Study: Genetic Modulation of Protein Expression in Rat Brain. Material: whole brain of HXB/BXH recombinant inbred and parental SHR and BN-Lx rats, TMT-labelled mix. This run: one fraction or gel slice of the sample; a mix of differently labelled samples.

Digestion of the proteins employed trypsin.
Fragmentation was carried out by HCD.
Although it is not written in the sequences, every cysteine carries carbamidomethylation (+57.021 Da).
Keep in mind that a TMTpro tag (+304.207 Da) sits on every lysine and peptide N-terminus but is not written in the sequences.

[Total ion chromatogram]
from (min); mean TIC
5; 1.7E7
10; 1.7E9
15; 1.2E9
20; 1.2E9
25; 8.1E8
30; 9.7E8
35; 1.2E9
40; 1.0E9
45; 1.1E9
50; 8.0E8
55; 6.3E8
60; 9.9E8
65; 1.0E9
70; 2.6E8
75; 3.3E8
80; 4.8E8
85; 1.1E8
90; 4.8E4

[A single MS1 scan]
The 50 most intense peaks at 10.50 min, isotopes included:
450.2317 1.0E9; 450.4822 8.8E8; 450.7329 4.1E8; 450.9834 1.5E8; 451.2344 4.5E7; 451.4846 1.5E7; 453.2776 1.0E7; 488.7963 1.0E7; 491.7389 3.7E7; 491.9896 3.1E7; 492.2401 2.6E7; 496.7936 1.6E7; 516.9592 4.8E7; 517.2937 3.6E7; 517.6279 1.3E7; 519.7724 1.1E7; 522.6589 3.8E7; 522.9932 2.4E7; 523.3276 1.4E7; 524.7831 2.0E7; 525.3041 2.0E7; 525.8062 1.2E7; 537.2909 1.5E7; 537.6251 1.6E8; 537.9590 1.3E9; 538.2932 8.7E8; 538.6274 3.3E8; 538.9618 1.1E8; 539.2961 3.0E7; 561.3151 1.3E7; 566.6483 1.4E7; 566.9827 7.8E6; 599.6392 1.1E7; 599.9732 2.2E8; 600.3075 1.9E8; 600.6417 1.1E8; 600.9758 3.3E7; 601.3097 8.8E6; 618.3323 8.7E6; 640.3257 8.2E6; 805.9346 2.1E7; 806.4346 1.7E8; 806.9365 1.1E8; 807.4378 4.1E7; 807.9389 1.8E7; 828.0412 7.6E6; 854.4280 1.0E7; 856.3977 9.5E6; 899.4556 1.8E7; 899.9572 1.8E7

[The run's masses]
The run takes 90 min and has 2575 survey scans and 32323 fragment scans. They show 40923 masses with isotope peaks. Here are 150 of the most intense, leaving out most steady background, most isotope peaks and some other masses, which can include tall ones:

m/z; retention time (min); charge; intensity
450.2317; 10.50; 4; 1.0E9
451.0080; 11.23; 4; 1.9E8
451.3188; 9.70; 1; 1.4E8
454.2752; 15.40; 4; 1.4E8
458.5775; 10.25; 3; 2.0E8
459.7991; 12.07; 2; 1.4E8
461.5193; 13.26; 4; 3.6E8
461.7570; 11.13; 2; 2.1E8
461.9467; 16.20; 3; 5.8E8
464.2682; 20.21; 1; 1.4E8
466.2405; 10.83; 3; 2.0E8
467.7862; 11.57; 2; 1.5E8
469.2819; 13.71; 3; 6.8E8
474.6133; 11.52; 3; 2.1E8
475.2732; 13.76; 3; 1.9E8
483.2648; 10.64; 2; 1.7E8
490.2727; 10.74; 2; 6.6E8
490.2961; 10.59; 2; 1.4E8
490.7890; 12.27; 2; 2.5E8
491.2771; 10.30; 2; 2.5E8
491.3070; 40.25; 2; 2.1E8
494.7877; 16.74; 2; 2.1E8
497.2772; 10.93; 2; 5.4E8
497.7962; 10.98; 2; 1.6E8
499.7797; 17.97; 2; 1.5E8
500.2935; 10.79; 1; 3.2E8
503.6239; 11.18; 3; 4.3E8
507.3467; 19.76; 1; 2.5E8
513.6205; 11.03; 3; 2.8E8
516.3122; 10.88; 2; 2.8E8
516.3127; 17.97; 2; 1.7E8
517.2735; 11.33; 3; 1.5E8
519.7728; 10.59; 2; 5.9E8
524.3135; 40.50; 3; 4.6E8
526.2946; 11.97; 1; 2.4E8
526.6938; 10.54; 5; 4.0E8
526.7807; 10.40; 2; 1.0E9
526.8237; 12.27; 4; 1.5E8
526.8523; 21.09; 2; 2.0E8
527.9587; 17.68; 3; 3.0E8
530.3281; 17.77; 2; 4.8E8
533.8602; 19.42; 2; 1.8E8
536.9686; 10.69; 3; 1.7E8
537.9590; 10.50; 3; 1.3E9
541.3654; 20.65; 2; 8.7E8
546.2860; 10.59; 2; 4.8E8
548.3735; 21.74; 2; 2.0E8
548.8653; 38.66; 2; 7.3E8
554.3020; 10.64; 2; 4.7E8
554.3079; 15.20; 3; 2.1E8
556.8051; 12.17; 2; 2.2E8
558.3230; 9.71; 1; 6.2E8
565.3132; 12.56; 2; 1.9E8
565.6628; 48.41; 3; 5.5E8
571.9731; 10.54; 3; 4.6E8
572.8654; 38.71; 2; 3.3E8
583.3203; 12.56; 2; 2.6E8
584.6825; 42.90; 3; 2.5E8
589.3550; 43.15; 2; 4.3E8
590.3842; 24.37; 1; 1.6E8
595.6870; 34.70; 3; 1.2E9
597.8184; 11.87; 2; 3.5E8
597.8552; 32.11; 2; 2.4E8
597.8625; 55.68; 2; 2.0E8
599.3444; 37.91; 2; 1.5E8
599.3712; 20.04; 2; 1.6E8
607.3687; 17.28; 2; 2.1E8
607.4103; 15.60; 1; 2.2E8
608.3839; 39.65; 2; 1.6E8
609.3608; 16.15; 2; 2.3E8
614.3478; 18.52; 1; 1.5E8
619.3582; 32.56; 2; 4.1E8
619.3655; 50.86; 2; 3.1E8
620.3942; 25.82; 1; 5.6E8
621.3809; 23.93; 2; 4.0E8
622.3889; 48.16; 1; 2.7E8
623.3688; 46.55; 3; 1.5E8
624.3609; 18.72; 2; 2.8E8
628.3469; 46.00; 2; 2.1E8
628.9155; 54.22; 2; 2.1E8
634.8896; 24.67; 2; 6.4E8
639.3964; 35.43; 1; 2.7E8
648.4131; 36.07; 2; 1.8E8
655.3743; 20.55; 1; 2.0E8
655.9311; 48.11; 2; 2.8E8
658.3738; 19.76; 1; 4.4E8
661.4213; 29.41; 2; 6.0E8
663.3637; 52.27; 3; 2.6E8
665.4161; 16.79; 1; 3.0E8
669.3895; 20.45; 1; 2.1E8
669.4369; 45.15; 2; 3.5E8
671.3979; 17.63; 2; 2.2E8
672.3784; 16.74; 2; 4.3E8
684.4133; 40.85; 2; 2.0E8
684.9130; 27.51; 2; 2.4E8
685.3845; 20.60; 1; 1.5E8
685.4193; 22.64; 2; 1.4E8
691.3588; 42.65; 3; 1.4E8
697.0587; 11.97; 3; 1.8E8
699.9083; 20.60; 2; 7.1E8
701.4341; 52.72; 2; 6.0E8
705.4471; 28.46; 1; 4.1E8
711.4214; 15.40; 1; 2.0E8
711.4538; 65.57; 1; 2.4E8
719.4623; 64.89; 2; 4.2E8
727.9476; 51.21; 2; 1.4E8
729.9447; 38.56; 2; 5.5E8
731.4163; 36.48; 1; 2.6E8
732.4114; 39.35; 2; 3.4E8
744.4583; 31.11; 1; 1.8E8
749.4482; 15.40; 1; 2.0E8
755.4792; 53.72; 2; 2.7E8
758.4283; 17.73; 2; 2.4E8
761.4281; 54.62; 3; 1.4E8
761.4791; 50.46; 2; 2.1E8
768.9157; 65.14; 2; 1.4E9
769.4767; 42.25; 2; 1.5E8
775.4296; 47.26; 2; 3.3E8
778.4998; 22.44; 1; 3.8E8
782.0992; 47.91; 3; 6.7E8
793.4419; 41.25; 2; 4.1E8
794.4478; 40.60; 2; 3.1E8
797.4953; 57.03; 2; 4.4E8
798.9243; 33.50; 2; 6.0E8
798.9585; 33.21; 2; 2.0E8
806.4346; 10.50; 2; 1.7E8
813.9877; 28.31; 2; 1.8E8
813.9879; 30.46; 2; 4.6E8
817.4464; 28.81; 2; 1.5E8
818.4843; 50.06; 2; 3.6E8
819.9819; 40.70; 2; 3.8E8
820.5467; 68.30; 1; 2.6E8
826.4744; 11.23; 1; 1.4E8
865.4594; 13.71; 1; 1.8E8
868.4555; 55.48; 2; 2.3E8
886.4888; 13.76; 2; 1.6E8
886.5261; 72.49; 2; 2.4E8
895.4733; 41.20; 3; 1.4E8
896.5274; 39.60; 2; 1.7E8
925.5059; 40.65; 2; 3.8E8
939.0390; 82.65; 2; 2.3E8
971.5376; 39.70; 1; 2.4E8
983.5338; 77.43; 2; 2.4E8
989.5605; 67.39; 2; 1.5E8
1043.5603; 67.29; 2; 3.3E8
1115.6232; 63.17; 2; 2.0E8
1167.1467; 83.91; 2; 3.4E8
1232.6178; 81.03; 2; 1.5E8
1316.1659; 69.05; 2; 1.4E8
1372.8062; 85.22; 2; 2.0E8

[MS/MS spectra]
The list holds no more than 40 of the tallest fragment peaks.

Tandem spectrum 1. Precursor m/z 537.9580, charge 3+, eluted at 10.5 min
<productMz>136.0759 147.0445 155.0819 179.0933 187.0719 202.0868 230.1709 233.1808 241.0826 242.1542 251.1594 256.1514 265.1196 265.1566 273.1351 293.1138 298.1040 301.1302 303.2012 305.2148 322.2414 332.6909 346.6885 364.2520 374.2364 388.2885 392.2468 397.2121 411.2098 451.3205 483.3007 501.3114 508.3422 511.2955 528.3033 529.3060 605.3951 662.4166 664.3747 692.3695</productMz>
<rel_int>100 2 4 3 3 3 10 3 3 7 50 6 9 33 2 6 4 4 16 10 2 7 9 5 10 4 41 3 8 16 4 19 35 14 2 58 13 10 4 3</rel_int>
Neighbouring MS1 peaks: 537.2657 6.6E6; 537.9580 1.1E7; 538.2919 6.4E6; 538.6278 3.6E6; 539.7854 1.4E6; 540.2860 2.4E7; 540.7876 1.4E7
Best hit: SHYEEGPGK
Match probability: 99%
Next best: none
From: Cytochrome c oxidase subunit 7C, mitochondrial (Cox7c, P80432)
Peak assignments:
| m/z | ion |
|---|---|
| 136.0759 | immonium Y |
| 155.0819 | GP internal |
| 187.0719 | EG internal |
| 256.1514 | b2-H2O++ |
| 265.1196 | YE-CO internal |
| 265.1566 | b2++ |
| 273.1351 | HY-CO internal |
| 293.1138 | YE internal |
| 301.1302 | HY internal |
| 303.2012 | y3++ |
| 305.2148 | cleaved tag |
| 346.6885 | b3++ |
| 364.2520 | a1 |
| 392.2468 | b1 |
| 411.2098 | b4++ |
| 451.3205 | y1 |
| 501.3114 | a2 |
| 508.3422 | y2 |
| 511.2955 | b2-H2O |
| 529.3060 | b2 |
| 605.3951 | y3 |
| 662.4166 | y4 |
| 664.3747 | a3 |
| 692.3695 | b3 |

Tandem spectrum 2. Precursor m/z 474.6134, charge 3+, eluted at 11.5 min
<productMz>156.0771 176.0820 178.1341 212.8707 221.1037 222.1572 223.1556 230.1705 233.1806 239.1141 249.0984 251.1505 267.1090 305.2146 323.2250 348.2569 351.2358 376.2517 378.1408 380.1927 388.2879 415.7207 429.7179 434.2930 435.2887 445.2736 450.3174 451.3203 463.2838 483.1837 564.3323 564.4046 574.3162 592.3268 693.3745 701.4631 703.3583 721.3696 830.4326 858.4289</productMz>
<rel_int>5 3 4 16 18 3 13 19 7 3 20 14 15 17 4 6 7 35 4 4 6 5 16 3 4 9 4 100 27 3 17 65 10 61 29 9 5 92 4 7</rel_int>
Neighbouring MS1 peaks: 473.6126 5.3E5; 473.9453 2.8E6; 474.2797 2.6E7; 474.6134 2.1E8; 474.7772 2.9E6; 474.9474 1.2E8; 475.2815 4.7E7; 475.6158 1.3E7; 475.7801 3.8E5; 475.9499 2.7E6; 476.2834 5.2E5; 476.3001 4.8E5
Best hit: ASEEHLK
Match probability: 99%
Next best: none
From: Nucleoside diphosphate kinase B (Nme2, P19804)
Peak assignments:
| m/z | ion |
|---|---|
| 223.1556 | HL-CO internal |
| 239.1141 | EH-CO internal |
| 249.0984 | EH-H2O internal |
| 251.1505 | HL internal |
| 267.1090 | EH internal |
| 305.2146 | cleaved tag |
| 348.2569 | a1 |
| 351.2358 | y3++ |
| 376.2517 | b1 |
| 380.1927 | EHL internal |
| 429.7179 | b5++ |
| 434.2930 | y1-NH3 |
| 435.2887 | a2 |
| 445.2736 | b2-H2O |
| 451.3203 | y1 |
| 463.2838 | b2 |
| 483.1837 | SEEH internal |
| 564.3323 | a3 |
| 564.4046 | y2 |
| 574.3162 | b3-H2O |
| 592.3268 | b3 |
| 693.3745 | a4 |
| 701.4631 | y3 |
| 703.3583 | b4-H2O |
| 721.3696 | b4 |
| 830.4326 | a5 |
| 858.4289 | b5 |

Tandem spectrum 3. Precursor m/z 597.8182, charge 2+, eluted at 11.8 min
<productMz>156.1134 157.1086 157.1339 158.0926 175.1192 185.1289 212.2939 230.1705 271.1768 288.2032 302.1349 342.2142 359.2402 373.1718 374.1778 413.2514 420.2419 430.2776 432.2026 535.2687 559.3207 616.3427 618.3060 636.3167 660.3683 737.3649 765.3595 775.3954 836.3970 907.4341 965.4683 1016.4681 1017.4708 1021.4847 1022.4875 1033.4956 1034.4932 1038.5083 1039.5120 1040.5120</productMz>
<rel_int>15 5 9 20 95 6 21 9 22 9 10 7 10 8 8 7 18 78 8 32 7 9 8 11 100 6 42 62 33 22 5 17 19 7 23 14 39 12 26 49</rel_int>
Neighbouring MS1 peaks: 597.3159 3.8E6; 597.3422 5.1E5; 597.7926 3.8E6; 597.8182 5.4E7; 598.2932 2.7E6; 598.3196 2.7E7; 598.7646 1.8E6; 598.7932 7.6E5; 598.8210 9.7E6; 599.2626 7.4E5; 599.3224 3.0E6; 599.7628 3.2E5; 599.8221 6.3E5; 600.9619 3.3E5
Best hit: DDTEAAIR
Match probability: 99%
Next best: none
From: Neurofilament medium polypeptide (Nefm, P12839)
Peak assignments:
| m/z | ion |
|---|---|
| 157.1086 | y1-H2O |
| 157.1339 | AI-CO internal |
| 158.0926 | y1-NH3 |
| 175.1192 | y1 |
| 185.1289 | AI internal |
| 271.1768 | y2-NH3 |
| 288.2032 | y2 |
| 302.1349 | TEA internal |
| 342.2142 | y3-NH3 |
| 359.2402 | y3 |
| 373.1718 | TEAA internal |
| 413.2514 | y4-NH3 |
| 420.2419 | b1 |
| 430.2776 | y4 |
| 535.2687 | b2 |
| 559.3207 | y5 |
| 618.3060 | b3-H2O |
| 636.3167 | b3 |
| 660.3683 | y6 |
| 737.3649 | a4 |
| 765.3595 | b4 |
| 775.3954 | y7 |
| 836.3970 | b5 |
| 907.4341 | b6 |

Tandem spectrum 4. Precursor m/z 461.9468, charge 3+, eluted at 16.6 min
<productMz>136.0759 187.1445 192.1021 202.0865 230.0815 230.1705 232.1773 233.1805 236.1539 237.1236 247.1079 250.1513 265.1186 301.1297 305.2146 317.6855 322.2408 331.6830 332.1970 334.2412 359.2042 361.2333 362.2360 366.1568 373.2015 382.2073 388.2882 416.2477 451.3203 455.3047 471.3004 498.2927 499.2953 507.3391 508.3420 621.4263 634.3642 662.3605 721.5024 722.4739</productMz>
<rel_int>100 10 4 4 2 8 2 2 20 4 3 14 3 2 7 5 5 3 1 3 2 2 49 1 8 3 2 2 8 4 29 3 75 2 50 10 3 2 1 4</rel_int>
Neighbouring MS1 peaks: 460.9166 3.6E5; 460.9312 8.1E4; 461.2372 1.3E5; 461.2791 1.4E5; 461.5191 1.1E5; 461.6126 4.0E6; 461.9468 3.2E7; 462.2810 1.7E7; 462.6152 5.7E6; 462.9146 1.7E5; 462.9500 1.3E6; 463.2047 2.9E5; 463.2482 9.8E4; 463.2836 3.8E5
Best hit: GHYTIGK
Match probability: 99%
Next best: none
From: Tubulin alpha-1A chain (Tuba1a, P68370) (or a close relative)
Peak assignments:
| m/z | ion |
|---|---|
| 136.0759 | immonium Y |
| 237.1236 | YT-CO internal |
| 247.1079 | YT-H2O internal |
| 250.1513 | b2++ |
| 265.1186 | YT internal |
| 301.1297 | HY internal |
| 305.2146 | cleaved tag |
| 331.6830 | b3++ |
| 334.2412 | a1 |
| 362.2360 | b1 |
| 373.2015 | b4-H2O++ |
| 382.2073 | b4++ |
| 451.3203 | y1 |
| 471.3004 | a2 |
| 499.2953 | b2 |
| 508.3420 | y2 |
| 621.4263 | y3 |
| 634.3642 | a3 |
| 662.3605 | b3 |
| 722.4739 | y4 |

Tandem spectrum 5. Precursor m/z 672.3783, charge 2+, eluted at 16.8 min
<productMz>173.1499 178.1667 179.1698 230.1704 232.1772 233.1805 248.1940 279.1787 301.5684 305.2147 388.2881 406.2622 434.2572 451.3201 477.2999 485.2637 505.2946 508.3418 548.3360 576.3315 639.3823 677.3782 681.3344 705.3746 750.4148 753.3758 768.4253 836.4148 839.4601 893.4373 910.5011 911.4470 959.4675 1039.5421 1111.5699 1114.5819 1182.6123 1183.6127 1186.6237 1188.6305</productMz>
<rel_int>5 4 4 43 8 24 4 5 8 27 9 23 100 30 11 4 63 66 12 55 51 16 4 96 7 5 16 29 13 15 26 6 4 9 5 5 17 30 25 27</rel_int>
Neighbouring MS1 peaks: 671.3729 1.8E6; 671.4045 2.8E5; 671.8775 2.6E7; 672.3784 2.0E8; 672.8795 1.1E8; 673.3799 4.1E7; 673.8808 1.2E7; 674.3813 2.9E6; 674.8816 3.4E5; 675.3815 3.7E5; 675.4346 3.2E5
Best hit: EAAEMGK
Match probability: 99%
Next best: none
From: Elongation factor 1-alpha 2 (Eef1a2, P62632) (or a close relative)
Peak assignments:
| m/z | ion |
|---|---|
| 305.2147 | cleaved tag |
| 406.2622 | a1 |
| 434.2572 | b1 |
| 451.3201 | y1 |
| 477.2999 | a2 |
| 505.2946 | b2 |
| 508.3418 | y2 |
| 548.3360 | a3 |
| 576.3315 | b3 |
| 639.3823 | y3 |
| 677.3782 | a4 |
| 705.3746 | b4 |
| 750.4148 | y4-H2O |
| 768.4253 | y4 |
| 836.4148 | b5 |
| 839.4601 | y5 |
| 893.4373 | b6 |
| 910.5011 | y6 |

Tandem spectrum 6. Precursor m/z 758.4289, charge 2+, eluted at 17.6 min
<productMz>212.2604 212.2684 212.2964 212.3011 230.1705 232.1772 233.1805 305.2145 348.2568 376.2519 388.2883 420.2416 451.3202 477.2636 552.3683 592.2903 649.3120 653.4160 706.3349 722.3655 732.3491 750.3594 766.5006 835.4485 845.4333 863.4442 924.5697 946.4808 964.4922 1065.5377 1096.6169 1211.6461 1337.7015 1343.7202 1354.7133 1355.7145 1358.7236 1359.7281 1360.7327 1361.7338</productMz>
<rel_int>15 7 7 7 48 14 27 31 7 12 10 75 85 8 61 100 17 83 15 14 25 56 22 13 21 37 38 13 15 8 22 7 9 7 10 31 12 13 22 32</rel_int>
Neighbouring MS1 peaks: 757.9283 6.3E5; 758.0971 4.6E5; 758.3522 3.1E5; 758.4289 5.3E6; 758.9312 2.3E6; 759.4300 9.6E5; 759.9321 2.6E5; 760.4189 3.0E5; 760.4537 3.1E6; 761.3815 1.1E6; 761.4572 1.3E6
Best hit: DGDGTITTK
Match probability: 99%
Next best: none
From: Calmodulin-1 (Calm1, P0DP29)
Peak assignments:
| m/z | ion |
|---|---|
| 305.2145 | cleaved tag |
| 420.2416 | b1 |
| 451.3202 | y1 |
| 477.2636 | b2 |
| 552.3683 | y2 |
| 592.2903 | b3 |
| 649.3120 | b4 |
| 653.4160 | y3 |
| 722.3655 | a5 |
| 732.3491 | b5-H2O |
| 750.3594 | b5 |
| 766.5006 | y4 |
| 835.4485 | a6 |
| 845.4333 | b6-H2O |
| 863.4442 | b6 |
| 924.5697 | y6 |
| 946.4808 | b7-H2O |
| 964.4922 | b7 |
| 1065.5377 | b8 |
| 1096.6169 | y8 |

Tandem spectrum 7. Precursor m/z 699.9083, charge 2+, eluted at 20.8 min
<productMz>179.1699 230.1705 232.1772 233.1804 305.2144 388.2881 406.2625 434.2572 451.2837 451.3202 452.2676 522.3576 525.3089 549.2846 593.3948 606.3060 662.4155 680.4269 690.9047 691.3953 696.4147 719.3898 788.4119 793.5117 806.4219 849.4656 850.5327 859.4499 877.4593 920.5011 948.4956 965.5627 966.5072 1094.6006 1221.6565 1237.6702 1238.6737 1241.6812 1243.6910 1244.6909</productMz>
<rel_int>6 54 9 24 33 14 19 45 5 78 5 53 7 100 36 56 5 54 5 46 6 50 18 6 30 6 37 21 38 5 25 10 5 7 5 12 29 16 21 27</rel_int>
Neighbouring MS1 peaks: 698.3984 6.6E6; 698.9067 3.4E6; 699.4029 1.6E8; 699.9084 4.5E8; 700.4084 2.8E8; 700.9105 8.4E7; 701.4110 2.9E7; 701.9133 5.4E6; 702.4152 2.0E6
Best hit: EDGISAAK
Match probability: 99%
Next best: none
From: Guanine nucleotide-binding protein G(o) subunit alpha (Gnao1, P59215)
Peak assignments:
| m/z | ion |
|---|---|
| 305.2144 | cleaved tag |
| 406.2625 | a1 |
| 434.2572 | b1 |
| 451.3202 | y1 |
| 522.3576 | y2 |
| 549.2846 | b2 |
| 593.3948 | y3 |
| 606.3060 | b3 |
| 662.4155 | y4-H2O |
| 680.4269 | y4 |
| 690.9047 | p-H2O++ |
| 691.3953 | p-NH3++ |
| 719.3898 | b4 |
| 788.4119 | b5-H2O |
| 793.5117 | y5 |
| 806.4219 | b5 |
| 849.4656 | a6 |
| 850.5327 | y6 |
| 859.4499 | b6-H2O |
| 877.4593 | b6 |
| 920.5011 | a7 |
| 948.4956 | b7 |
| 965.5627 | y7 |

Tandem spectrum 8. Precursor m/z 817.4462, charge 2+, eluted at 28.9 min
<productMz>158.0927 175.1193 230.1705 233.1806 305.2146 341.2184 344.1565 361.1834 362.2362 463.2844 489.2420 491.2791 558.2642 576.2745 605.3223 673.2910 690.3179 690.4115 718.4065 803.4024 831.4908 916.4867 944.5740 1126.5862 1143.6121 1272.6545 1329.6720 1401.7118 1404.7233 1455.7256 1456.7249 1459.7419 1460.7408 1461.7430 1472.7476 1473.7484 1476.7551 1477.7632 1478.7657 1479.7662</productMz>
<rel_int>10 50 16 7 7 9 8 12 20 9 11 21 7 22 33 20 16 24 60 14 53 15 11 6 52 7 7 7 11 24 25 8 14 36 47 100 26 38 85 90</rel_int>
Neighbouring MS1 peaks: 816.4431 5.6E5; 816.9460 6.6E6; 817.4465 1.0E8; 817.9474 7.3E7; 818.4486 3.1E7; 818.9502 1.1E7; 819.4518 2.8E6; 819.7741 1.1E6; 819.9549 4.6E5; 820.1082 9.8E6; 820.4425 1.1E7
Best hit: GEGGILINSQGER
Match probability: 99%
Next best: none
From: Succinate dehydrogenase [ubiquinone] flavoprotein subunit, mitochondrial (Sdha, Q920L2)
Peak assignments:
| m/z | ion |
|---|---|
| 158.0927 | y1-NH3 |
| 175.1193 | y1 |
| 305.2146 | cleaved tag |
| 341.2184 | LIN internal |
| 344.1565 | y3-NH3 |
| 361.1834 | y3 |
| 362.2362 | b1 |
| 463.2844 | a2 |
| 489.2420 | y4 |
| 491.2791 | b2 |
| 558.2642 | y5-H2O |
| 576.2745 | y5 |
| 605.3223 | b4 |
| 673.2910 | y6-NH3 |
| 690.3179 | y6 |
| 690.4115 | a5 |
| 718.4065 | b5 |
| 803.4024 | y7 |
| 831.4908 | b6 |
| 916.4867 | y8 |
| 944.5740 | b7 |
| 1126.5862 | y11-NH3 |
| 1143.6121 | y11 |
| 1272.6545 | y12 |

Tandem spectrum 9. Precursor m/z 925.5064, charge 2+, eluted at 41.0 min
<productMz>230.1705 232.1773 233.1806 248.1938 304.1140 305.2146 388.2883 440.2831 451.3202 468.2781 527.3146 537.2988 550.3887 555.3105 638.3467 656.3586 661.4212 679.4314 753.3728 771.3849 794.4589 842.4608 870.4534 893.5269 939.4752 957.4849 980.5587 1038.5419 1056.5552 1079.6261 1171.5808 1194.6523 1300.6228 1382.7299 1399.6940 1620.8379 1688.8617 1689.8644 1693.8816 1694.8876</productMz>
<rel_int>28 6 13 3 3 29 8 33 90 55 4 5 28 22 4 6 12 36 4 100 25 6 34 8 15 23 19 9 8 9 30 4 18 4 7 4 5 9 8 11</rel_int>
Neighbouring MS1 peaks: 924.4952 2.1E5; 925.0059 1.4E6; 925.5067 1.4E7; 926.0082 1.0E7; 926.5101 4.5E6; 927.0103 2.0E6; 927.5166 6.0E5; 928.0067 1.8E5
Best hit: YSTDVSVDEVK
Match probability: 99%
Next best: none
From: Glutamate dehydrogenase 1, mitochondrial (Glud1, P10860)
Peak assignments:
| m/z | ion |
|---|---|
| 304.1140 | STD internal |
| 305.2146 | cleaved tag |
| 440.2831 | a1 |
| 451.3202 | y1 |
| 468.2781 | b1 |
| 527.3146 | a2 |
| 537.2988 | b2-H2O |
| 550.3887 | y2 |
| 555.3105 | b2 |
| 638.3467 | b3-H2O |
| 656.3586 | b3 |
| 661.4212 | y3-H2O |
| 679.4314 | y3 |
| 753.3728 | b4-H2O |
| 771.3849 | b4 |
| 794.4589 | y4 |
| 842.4608 | a5 |
| 870.4534 | b5 |
| 893.5269 | y5 |
| 939.4752 | b6-H2O |
| 957.4849 | b6 |
| 980.5587 | y6 |
| 1038.5419 | b7-H2O |
| 1056.5552 | b7 |
| 1079.6261 | y7 |
| 1171.5808 | b8 |
| 1194.6523 | y8 |
| 1300.6228 | b9 |
| 1382.7299 | y10 |
| 1399.6940 | b10 |

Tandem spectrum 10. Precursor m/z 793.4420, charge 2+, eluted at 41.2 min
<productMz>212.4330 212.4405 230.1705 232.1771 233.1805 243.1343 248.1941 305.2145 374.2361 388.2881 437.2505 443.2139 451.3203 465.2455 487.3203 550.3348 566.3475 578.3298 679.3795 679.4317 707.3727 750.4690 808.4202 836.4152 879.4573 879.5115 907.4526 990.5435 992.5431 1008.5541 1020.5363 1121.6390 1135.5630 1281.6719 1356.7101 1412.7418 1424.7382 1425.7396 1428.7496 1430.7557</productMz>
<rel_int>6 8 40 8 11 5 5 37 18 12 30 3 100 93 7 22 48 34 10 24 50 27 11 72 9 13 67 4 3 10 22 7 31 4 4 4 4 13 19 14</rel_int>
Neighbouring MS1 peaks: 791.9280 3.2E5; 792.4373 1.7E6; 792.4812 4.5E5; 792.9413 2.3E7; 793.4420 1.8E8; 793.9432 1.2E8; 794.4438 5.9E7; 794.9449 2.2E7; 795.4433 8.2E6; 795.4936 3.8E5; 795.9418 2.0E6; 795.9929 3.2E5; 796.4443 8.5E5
Best hit: CIEEAIDK
Match probability: 99%
Next best: none
From: Glutamine synthetase (Glul, P09606)
Peak assignments:
| m/z | ion |
|---|---|
| 243.1343 | IE internal |
| 305.2145 | cleaved tag |
| 437.2505 | a1 |
| 443.2139 | IEEA internal |
| 451.3203 | y1 |
| 465.2455 | b1 |
| 550.3348 | a2 |
| 566.3475 | y2 |
| 578.3298 | b2 |
| 679.3795 | a3 |
| 679.4317 | y3 |
| 707.3727 | b3 |
| 750.4690 | y4 |
| 808.4202 | a4 |
| 836.4152 | b4 |
| 879.4573 | a5 |
| 879.5115 | y5 |
| 907.4526 | b5 |
| 990.5435 | y6-H2O |
| 992.5431 | a6 |
| 1008.5541 | y6 |
| 1020.5363 | b6 |
| 1121.6390 | y7 |
| 1135.5630 | b7 |

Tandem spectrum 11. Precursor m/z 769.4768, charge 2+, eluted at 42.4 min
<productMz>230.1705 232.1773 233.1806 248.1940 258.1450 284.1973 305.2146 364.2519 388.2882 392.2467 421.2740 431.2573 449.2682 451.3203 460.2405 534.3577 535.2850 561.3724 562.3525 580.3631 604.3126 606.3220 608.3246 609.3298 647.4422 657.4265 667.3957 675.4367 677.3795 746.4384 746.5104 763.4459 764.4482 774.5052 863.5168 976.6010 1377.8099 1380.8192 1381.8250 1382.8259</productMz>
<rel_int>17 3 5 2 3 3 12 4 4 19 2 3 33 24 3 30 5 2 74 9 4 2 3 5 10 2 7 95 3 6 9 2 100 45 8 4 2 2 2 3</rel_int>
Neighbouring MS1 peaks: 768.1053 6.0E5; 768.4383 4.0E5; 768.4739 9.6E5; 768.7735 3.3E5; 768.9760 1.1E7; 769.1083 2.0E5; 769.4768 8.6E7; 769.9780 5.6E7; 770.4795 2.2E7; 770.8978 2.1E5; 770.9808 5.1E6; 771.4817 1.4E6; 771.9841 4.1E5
Best hit: SGILVPSEK
Match probability: 99%
Next best: none
From: Microtubule-associated protein 2 (Map2, P15146)
Peak assignments:
| m/z | ion |
|---|---|
| 284.1973 | GIL internal |
| 305.2146 | cleaved tag |
| 364.2519 | a1 |
| 392.2467 | b1 |
| 421.2740 | a2 |
| 431.2573 | b2-H2O |
| 449.2682 | b2 |
| 451.3203 | y1 |
| 534.3577 | a3 |
| 562.3525 | b3 |
| 580.3631 | y2 |
| 647.4422 | a4 |
| 657.4265 | b4-H2O |
| 667.3957 | y3 |
| 675.4367 | b4 |
| 746.4384 | y4-H2O |
| 746.5104 | a5 |
| 764.4482 | y4 |
| 774.5052 | b5 |
| 863.5168 | y5 |
| 976.6010 | y6 |

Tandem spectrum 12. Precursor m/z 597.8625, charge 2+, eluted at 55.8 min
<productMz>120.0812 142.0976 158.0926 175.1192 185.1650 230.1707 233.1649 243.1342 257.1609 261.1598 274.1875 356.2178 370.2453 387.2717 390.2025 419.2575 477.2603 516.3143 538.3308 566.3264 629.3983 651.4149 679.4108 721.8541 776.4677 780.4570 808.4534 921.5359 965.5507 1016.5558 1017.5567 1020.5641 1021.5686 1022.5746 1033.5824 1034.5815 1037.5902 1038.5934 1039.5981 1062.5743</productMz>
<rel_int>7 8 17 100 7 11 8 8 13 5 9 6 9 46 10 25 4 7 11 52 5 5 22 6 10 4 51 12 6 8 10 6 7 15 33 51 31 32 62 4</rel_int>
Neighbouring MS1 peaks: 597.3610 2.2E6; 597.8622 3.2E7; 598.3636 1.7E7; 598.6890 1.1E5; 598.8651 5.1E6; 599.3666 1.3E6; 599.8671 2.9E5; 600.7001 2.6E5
Best hit: NFIELVR
Match probability: 99%
Next best: none
From: Solute carrier family 12 member 5 (Slc12a5, Q63633)
Peak assignments:
| m/z | ion |
|---|---|
| 120.0812 | immonium F |
| 158.0926 | y1-NH3 |
| 175.1192 | y1 |
| 233.1649 | FI-CO internal |
| 243.1342 | IE internal |
| 257.1609 | y2-NH3 |
| 261.1598 | FI internal |
| 274.1875 | y2 |
| 356.2178 | IEL internal |
| 370.2453 | y3-NH3 |
| 387.2717 | y3 |
| 390.2025 | FIE internal |
| 419.2575 | b1 |
| 516.3143 | y4 |
| 538.3308 | a2 |
| 566.3264 | b2 |
| 629.3983 | y5 |
| 651.4149 | a3 |
| 679.4108 | b3 |
| 776.4677 | y6 |
| 780.4570 | a4 |
| 808.4534 | b4 |
| 921.5359 | b5 |

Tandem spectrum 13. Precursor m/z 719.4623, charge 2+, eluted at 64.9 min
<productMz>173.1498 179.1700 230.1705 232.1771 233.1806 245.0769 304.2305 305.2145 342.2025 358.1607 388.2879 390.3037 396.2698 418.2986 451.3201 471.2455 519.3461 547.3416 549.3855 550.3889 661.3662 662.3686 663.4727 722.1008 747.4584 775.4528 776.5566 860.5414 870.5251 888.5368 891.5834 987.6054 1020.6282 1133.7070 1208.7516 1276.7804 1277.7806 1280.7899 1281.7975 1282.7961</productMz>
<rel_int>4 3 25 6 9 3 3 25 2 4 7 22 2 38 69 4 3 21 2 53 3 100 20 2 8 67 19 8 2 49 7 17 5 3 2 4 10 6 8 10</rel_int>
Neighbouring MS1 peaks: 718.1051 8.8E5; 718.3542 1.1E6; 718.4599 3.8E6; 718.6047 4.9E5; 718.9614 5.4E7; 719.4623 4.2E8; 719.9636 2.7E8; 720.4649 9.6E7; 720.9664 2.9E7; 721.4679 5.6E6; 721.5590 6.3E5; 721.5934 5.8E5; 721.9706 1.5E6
Best hit: LEDLIVK
Match probability: 99%
Next best: none
From: Acetyl-CoA acetyltransferase, mitochondrial (Acat1, P17764)
Peak assignments:
| m/z | ion |
|---|---|
| 245.0769 | ED internal |
| 305.2145 | cleaved tag |
| 342.2025 | DLI internal |
| 358.1607 | EDL internal |
| 390.3037 | a1 |
| 418.2986 | b1 |
| 451.3201 | y1 |
| 471.2455 | EDLI internal |
| 519.3461 | a2 |
| 547.3416 | b2 |
| 550.3889 | y2 |
| 662.3686 | b3 |
| 663.4727 | y3 |
| 747.4584 | a4 |
| 775.4528 | b4 |
| 776.5566 | y4 |
| 860.5414 | a5 |
| 870.5251 | b5-H2O |
| 888.5368 | b5 |
| 891.5834 | y5 |
| 987.6054 | b6 |
| 1020.6282 | y6 |

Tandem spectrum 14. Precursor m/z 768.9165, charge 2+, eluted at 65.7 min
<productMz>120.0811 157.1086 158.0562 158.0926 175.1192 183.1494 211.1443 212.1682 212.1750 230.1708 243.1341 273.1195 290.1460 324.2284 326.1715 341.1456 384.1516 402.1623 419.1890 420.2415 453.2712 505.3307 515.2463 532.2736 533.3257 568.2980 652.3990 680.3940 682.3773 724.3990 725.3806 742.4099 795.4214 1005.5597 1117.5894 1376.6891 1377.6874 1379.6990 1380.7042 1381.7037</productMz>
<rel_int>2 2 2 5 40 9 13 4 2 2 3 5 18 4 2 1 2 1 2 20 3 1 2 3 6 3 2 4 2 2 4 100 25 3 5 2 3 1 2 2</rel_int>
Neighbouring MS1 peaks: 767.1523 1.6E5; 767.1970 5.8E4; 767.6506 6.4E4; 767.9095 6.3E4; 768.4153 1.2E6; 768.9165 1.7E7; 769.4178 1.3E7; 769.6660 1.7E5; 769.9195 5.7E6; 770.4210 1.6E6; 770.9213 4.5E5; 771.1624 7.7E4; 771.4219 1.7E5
Best hit: DLFDPIIEDR
Match probability: 99%
Next best: none
From: Creatine kinase B-type (Ckb, P07335)
Peak assignments:
| m/z | ion |
|---|---|
| 120.0811 | immonium F |
| 157.1086 | y1-H2O |
| 158.0926 | y1-NH3 |
| 175.1192 | y1 |
| 183.1494 | PI-CO internal |
| 211.1443 | PI internal |
| 243.1341 | IE internal |
| 273.1195 | y2-NH3 |
| 290.1460 | y2 |
| 324.2284 | PII internal |
| 326.1715 | DPI internal |
| 402.1623 | y3-NH3 |
| 419.1890 | y3 |
| 420.2415 | b1 |
| 453.2712 | PIIE internal |
| 505.3307 | a2 |
| 515.2463 | y4-NH3 |
| 532.2736 | y4 |
| 533.3257 | b2 |
| 568.2980 | PIIED internal |
| 652.3990 | a3 |
| 680.3940 | b3 |
| 724.3990 | y6-H2O |
| 725.3806 | y6-NH3 |
| 742.4099 | y6 |
| 795.4214 | b4 |
| 1005.5597 | b6 |
| 1117.5894 | y9 |

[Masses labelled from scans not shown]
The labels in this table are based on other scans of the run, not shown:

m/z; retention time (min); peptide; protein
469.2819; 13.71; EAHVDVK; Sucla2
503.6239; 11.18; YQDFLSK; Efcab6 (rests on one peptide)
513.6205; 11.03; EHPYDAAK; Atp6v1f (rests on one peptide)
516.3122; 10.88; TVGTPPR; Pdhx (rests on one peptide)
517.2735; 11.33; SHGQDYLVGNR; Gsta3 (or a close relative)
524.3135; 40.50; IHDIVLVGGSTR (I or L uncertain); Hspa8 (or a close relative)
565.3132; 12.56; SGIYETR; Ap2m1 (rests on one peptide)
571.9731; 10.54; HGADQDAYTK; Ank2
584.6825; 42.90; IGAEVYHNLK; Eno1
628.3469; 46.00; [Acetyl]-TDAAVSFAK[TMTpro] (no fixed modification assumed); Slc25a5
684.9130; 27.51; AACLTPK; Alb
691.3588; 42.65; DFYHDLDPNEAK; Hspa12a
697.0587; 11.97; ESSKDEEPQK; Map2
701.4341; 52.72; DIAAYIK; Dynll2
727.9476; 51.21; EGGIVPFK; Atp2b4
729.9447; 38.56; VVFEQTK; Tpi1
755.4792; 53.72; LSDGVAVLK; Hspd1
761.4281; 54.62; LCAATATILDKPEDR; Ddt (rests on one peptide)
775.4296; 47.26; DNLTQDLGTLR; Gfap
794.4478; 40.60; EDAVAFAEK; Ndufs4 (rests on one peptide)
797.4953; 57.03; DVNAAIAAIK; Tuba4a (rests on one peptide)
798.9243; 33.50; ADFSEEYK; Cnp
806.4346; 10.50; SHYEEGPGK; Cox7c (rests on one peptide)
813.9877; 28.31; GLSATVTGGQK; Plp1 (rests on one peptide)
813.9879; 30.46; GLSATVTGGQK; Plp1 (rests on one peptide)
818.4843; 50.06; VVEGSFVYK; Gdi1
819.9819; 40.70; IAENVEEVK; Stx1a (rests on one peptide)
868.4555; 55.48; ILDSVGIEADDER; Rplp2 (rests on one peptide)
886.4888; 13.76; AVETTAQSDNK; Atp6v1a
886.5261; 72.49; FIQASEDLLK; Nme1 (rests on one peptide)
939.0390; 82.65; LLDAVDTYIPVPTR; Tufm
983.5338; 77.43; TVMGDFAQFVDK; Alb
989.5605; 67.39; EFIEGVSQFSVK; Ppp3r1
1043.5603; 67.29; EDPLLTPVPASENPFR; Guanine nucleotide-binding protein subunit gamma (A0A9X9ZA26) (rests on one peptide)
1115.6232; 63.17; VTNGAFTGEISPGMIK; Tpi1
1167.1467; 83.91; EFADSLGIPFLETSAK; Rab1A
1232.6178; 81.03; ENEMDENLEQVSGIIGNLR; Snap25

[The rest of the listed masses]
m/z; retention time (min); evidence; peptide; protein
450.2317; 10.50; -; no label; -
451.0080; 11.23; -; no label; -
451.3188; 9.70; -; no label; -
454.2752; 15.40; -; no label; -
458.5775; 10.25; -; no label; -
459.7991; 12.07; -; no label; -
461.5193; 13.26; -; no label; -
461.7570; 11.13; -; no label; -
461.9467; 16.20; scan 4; GHYTIGK; Tuba1a (or a close relative)
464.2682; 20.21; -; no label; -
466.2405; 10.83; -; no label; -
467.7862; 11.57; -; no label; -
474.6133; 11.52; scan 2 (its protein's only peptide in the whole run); ASEEHLK; Nme2 (rests on one peptide)
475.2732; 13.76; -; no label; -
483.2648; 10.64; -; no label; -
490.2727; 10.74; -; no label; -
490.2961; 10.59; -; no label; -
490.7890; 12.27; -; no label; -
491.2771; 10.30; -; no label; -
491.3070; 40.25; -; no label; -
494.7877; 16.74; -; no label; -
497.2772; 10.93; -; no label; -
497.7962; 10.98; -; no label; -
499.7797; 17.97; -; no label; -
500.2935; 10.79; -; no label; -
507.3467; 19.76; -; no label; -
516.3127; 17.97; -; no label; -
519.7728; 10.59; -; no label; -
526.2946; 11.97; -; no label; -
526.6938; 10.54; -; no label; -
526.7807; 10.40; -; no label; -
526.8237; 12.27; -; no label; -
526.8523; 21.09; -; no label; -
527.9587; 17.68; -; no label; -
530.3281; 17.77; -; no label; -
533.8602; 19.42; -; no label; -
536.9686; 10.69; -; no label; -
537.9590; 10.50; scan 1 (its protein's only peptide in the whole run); SHYEEGPGK; Cox7c (rests on one peptide)
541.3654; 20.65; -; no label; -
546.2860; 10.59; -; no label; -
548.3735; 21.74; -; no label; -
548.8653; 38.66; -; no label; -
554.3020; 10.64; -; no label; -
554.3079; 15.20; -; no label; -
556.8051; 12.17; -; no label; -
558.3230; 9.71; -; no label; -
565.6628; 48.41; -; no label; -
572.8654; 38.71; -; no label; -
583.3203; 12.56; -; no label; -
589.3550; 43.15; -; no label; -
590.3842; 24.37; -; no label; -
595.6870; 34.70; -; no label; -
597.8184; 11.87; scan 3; DDTEAAIR; Nefm
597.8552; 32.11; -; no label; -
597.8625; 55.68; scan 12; NFIELVR; Slc12a5
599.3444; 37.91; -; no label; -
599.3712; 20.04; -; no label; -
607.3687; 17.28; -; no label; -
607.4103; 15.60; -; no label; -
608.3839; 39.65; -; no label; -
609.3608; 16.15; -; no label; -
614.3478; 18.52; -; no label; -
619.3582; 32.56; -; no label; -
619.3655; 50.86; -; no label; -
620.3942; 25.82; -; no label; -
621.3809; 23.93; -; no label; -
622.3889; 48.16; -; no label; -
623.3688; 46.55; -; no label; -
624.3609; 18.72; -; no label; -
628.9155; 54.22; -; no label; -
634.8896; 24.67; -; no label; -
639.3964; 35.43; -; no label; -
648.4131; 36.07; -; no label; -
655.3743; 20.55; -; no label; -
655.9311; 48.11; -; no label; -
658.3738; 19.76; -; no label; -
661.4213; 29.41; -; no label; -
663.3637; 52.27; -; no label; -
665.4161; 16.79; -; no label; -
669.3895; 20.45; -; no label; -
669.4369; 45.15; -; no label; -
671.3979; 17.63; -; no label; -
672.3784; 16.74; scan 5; EAAEMGK; Eef1a2 (or a close relative)
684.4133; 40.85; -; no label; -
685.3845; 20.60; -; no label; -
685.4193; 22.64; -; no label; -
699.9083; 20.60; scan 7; EDGISAAK; Gnao1
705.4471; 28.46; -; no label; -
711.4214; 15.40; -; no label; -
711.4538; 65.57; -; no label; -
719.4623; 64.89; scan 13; LEDLIVK; Acat1
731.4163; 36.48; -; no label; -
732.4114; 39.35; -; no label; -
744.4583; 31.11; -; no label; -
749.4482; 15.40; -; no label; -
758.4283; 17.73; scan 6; DGDGTITTK; Calm1
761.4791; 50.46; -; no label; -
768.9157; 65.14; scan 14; DLFDPIIEDR; Ckb
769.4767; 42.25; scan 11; SGILVPSEK; Map2
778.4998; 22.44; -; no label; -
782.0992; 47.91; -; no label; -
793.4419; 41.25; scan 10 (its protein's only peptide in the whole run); CIEEAIDK; Glul (rests on one peptide)
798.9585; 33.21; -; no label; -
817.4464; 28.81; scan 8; GEGGILINSQGER; Sdha
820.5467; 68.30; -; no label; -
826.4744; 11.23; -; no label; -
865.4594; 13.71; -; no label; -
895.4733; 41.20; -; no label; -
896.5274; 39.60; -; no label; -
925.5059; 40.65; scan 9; YSTDVSVDEVK; Glud1
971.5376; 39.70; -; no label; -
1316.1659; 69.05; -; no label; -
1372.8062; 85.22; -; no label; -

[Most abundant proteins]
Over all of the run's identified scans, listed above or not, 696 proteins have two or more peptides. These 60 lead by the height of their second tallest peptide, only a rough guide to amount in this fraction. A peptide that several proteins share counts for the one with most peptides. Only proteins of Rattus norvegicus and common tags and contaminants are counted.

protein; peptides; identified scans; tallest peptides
Tubulin alpha-1A chain (Tuba1a, P68370) (or a close relative); 10; 40; 5.8E8 5.2E8 1.0E8
Albumin (Alb, P02770); 14; 51; 2.4E8 2.4E8 1.1E8
Triosephosphate isomerase (Tpi1, P48500); 5; 17; 5.5E8 2.0E8 4.0E6
Microtubule-associated protein 2 (Map2, P15146); 7; 16; 1.8E8 1.5E8 3.5E7
Dihydropyrimidinase-related protein 2 (Dpysl2, A0A8I6ANE0); 5; 12; 2.3E8 1.5E8 1.2E8
Alpha-enolase (Eno1, P04764); 6; 17; 2.5E8 1.3E8 9.7E5
Solute carrier family 12 member 5 (Slc12a5, Q63633); 5; 7; 2.0E8 1.2E8 1.7E7
Glial fibrillary acidic protein (Gfap, P47819); 9; 14; 3.3E8 1.1E8 3.2E7
Heat shock cognate 71 kDa protein (Hspa8, P63018); 9; 41; 4.6E8 9.5E7 5.3E7
Succinate--CoA ligase [ADP-forming] subunit beta, mitochondrial (Sucla2, A0A8I6A1U8); 4; 12; 6.8E8 9.1E7 6.5E6
Prohibitin 1 (Phb1, P67779); 2; 8; 1.1E8 8.8E7
Elongation factor Tu, mitochondrial (Tufm, P85834); 6; 15; 2.3E8 8.5E7 7.5E7
Syntaxin-1B (Stx1b, P61265); 5; 17; 8.5E7 8.4E7 9.1E6
V-type proton ATPase catalytic subunit A (Atp6v1a, A0A1W2Q641); 6; 12; 1.6E8 7.8E7 2.6E6
Actin, cytoplasmic 2 (Actg1, P63259) (or a close relative); 4; 62; 8.7E8 7.7E7 2.4E6
Ankyrin 2 (Ank2, A0A0G2KAS9); 10; 19; 4.6E8 6.2E7 2.3E7
Sodium/potassium-transporting ATPase subunit alpha-2 (Atp1a2, P06686); 11; 30; 6.7E7 6.0E7 4.5E7
Guanine nucleotide-binding protein G(o) subunit alpha (Gnao1, P59215); 5; 14; 7.1E8 5.5E7 3.1E6
Septin-7 (Septin7, Q9WVC0); 6; 13; 6.3E7 5.4E7 2.8E7
Neurofilament medium polypeptide (Nefm, P12839); 5; 9; 3.5E8 5.1E7 1.5E7
Heat shock protein 105 kDa (Hsph1, Q66HA8); 8; 17; 5.0E7 4.6E7 3.3E7
V-type proton ATPase subunit B, brain isoform (Atp6v1b2, P62815); 3; 9; 1.1E8 4.2E7 5.1E6
Clathrin heavy chain 1 (Cltc, P11442); 14; 20; 5.2E7 4.0E7 1.5E7
Heat shock 70 kDa protein 4L (Hspa4l, F7F2F3); 4; 7; 7.9E7 3.5E7 6.9E6
Protein kinase C and casein kinase substrate in neurons protein 1 (Pacsin1, Q9Z0W5); 2; 5; 6.1E7 3.5E7
Tubulin beta-2A chain (Tubb2a, P85108); 7; 48; 7.0E7 3.4E7 5.9E6
Plectin (Plec, P30427); 19; 31; 7.9E7 3.4E7 2.9E7
Isoform L of Band 4.1-like protein 1 (Epb41l1, Q9WTP0-2) (or a close relative); 8; 16; 2.4E8 3.3E7 1.8E7
Beta-adducin (Add2, Q05764); 4; 10; 4.5E7 3.2E7 8.5E6
Vesicle-fusing ATPase (Nsf, Q9QUL6); 3; 13; 3.3E7 3.1E7 4.7E5
Contactin-1 (Cntn1, Q63198); 4; 11; 3.5E7 3.1E7 1.2E7
Acyl carrier protein (Ndufab1, A6I8V9); 2; 7; 6.2E7 3.1E7
Rab GDP dissociation inhibitor alpha (Gdi1, P50398); 6; 15; 3.6E8 3.0E7 2.8E7
Cytoplasmic dynein 1 heavy chain 1 (Dync1h1, P38650); 11; 23; 9.4E7 2.9E7 2.8E7
Spectrin alpha chain, non-erythrocytic 1 (Sptan1, P16086); 12; 24; 4.4E7 2.8E7 2.7E7
Microtubule-associated protein 1A (Map1a, P34926); 4; 7; 3.2E7 2.7E7 1.8E6
Vimentin (Vim, P31000); 2; 7; 4.4E7 2.7E7
Heat shock protein HSP 90-alpha (Hsp90aa1, P82995); 3; 7; 3.8E7 2.6E7 1.0E7
Heat shock 70 kDa protein 12A (Hspa12a, A0A8I6A691); 3; 7; 1.4E8 2.5E7 3.4E6
Acetyl-CoA acetyltransferase, mitochondrial (Acat1, P17764); 3; 4; 4.2E8 2.5E7 1.4E6
Calcium/calmodulin-dependent protein kinase type II subunit beta (Camk2b, P08413); 2; 11; 3.8E7 2.4E7
ATP-dependent RNA helicase DDX1 (Ddx1, Q641Y8); 2; 3; 2.9E7 2.4E7
Inositol 1,4,5-trisphosphate-gated calcium channel ITPR1 (Itpr1, P29994); 6; 13; 4.9E7 2.3E7 3.7E6
Nck-associated protein 1 (Nckap1, P55161); 3; 6; 6.3E7 2.3E7 5.7E6
Syntaxin-binding protein 1 (Stxbp1, P61765); 7; 22; 8.4E7 2.1E7 1.1E7
2',3'-cyclic-nucleotide 3'-phosphodiesterase (Cnp, P13233); 4; 13; 6.0E8 2.0E7 1.6E7
Oxidation resistance protein 1 (Oxr1, A0A8I6A1T7); 4; 8; 2.0E7 2.0E7 1.1E6
Synaptojanin-1 (Synj1, Q62910); 5; 6; 2.5E8 2.0E7 2.9E6
Core histone macro-H2A.1 (Macroh2a1, Q02874); 3; 5; 7.2E7 2.0E7 1.8E6
Cytoplasmic dynein 1 light intermediate chain 2 (Dync1li2, Q62698); 2; 5; 5.9E7 2.0E7
Glutamate receptor ionotropic, NMDA 1 (Grin1, P35439); 2; 5; 2.4E7 2.0E7
Ankyrin-3 (Ank3, O70511); 4; 6; 2.0E7 1.9E7 2.3E6
Hemoglobin subunit beta-1 (Hbb, P02091); 4; 11; 2.0E7 1.8E7 2.0E6
Sodium/potassium-transporting ATPase subunit alpha-3 (Atp1a3, P06687); 3; 17; 2.6E7 1.7E7 1.3E6
Neurofilament heavy polypeptide (Nefh, P16884); 7; 16; 2.7E7 1.7E7 1.5E7
Microtubule-actin cross-linking factor 1 (Macf1, D3ZHV2); 9; 12; 2.5E7 1.7E7 1.3E7
AP-2 complex subunit alpha (Ap2a1, A0A8I6A4J2); 7; 10; 2.5E7 1.7E7 4.3E6
Neurotrimin (Ntm, Q62718); 2; 10; 2.0E7 1.7E7
Polyadenylate-binding protein 1 (Pabpc1, Q9EPH8); 3; 8; 3.0E7 1.7E7 1.2E7
14-3-3 protein epsilon (Ywhae, P62260); 4; 6; 2.5E7 1.7E7 1.8E6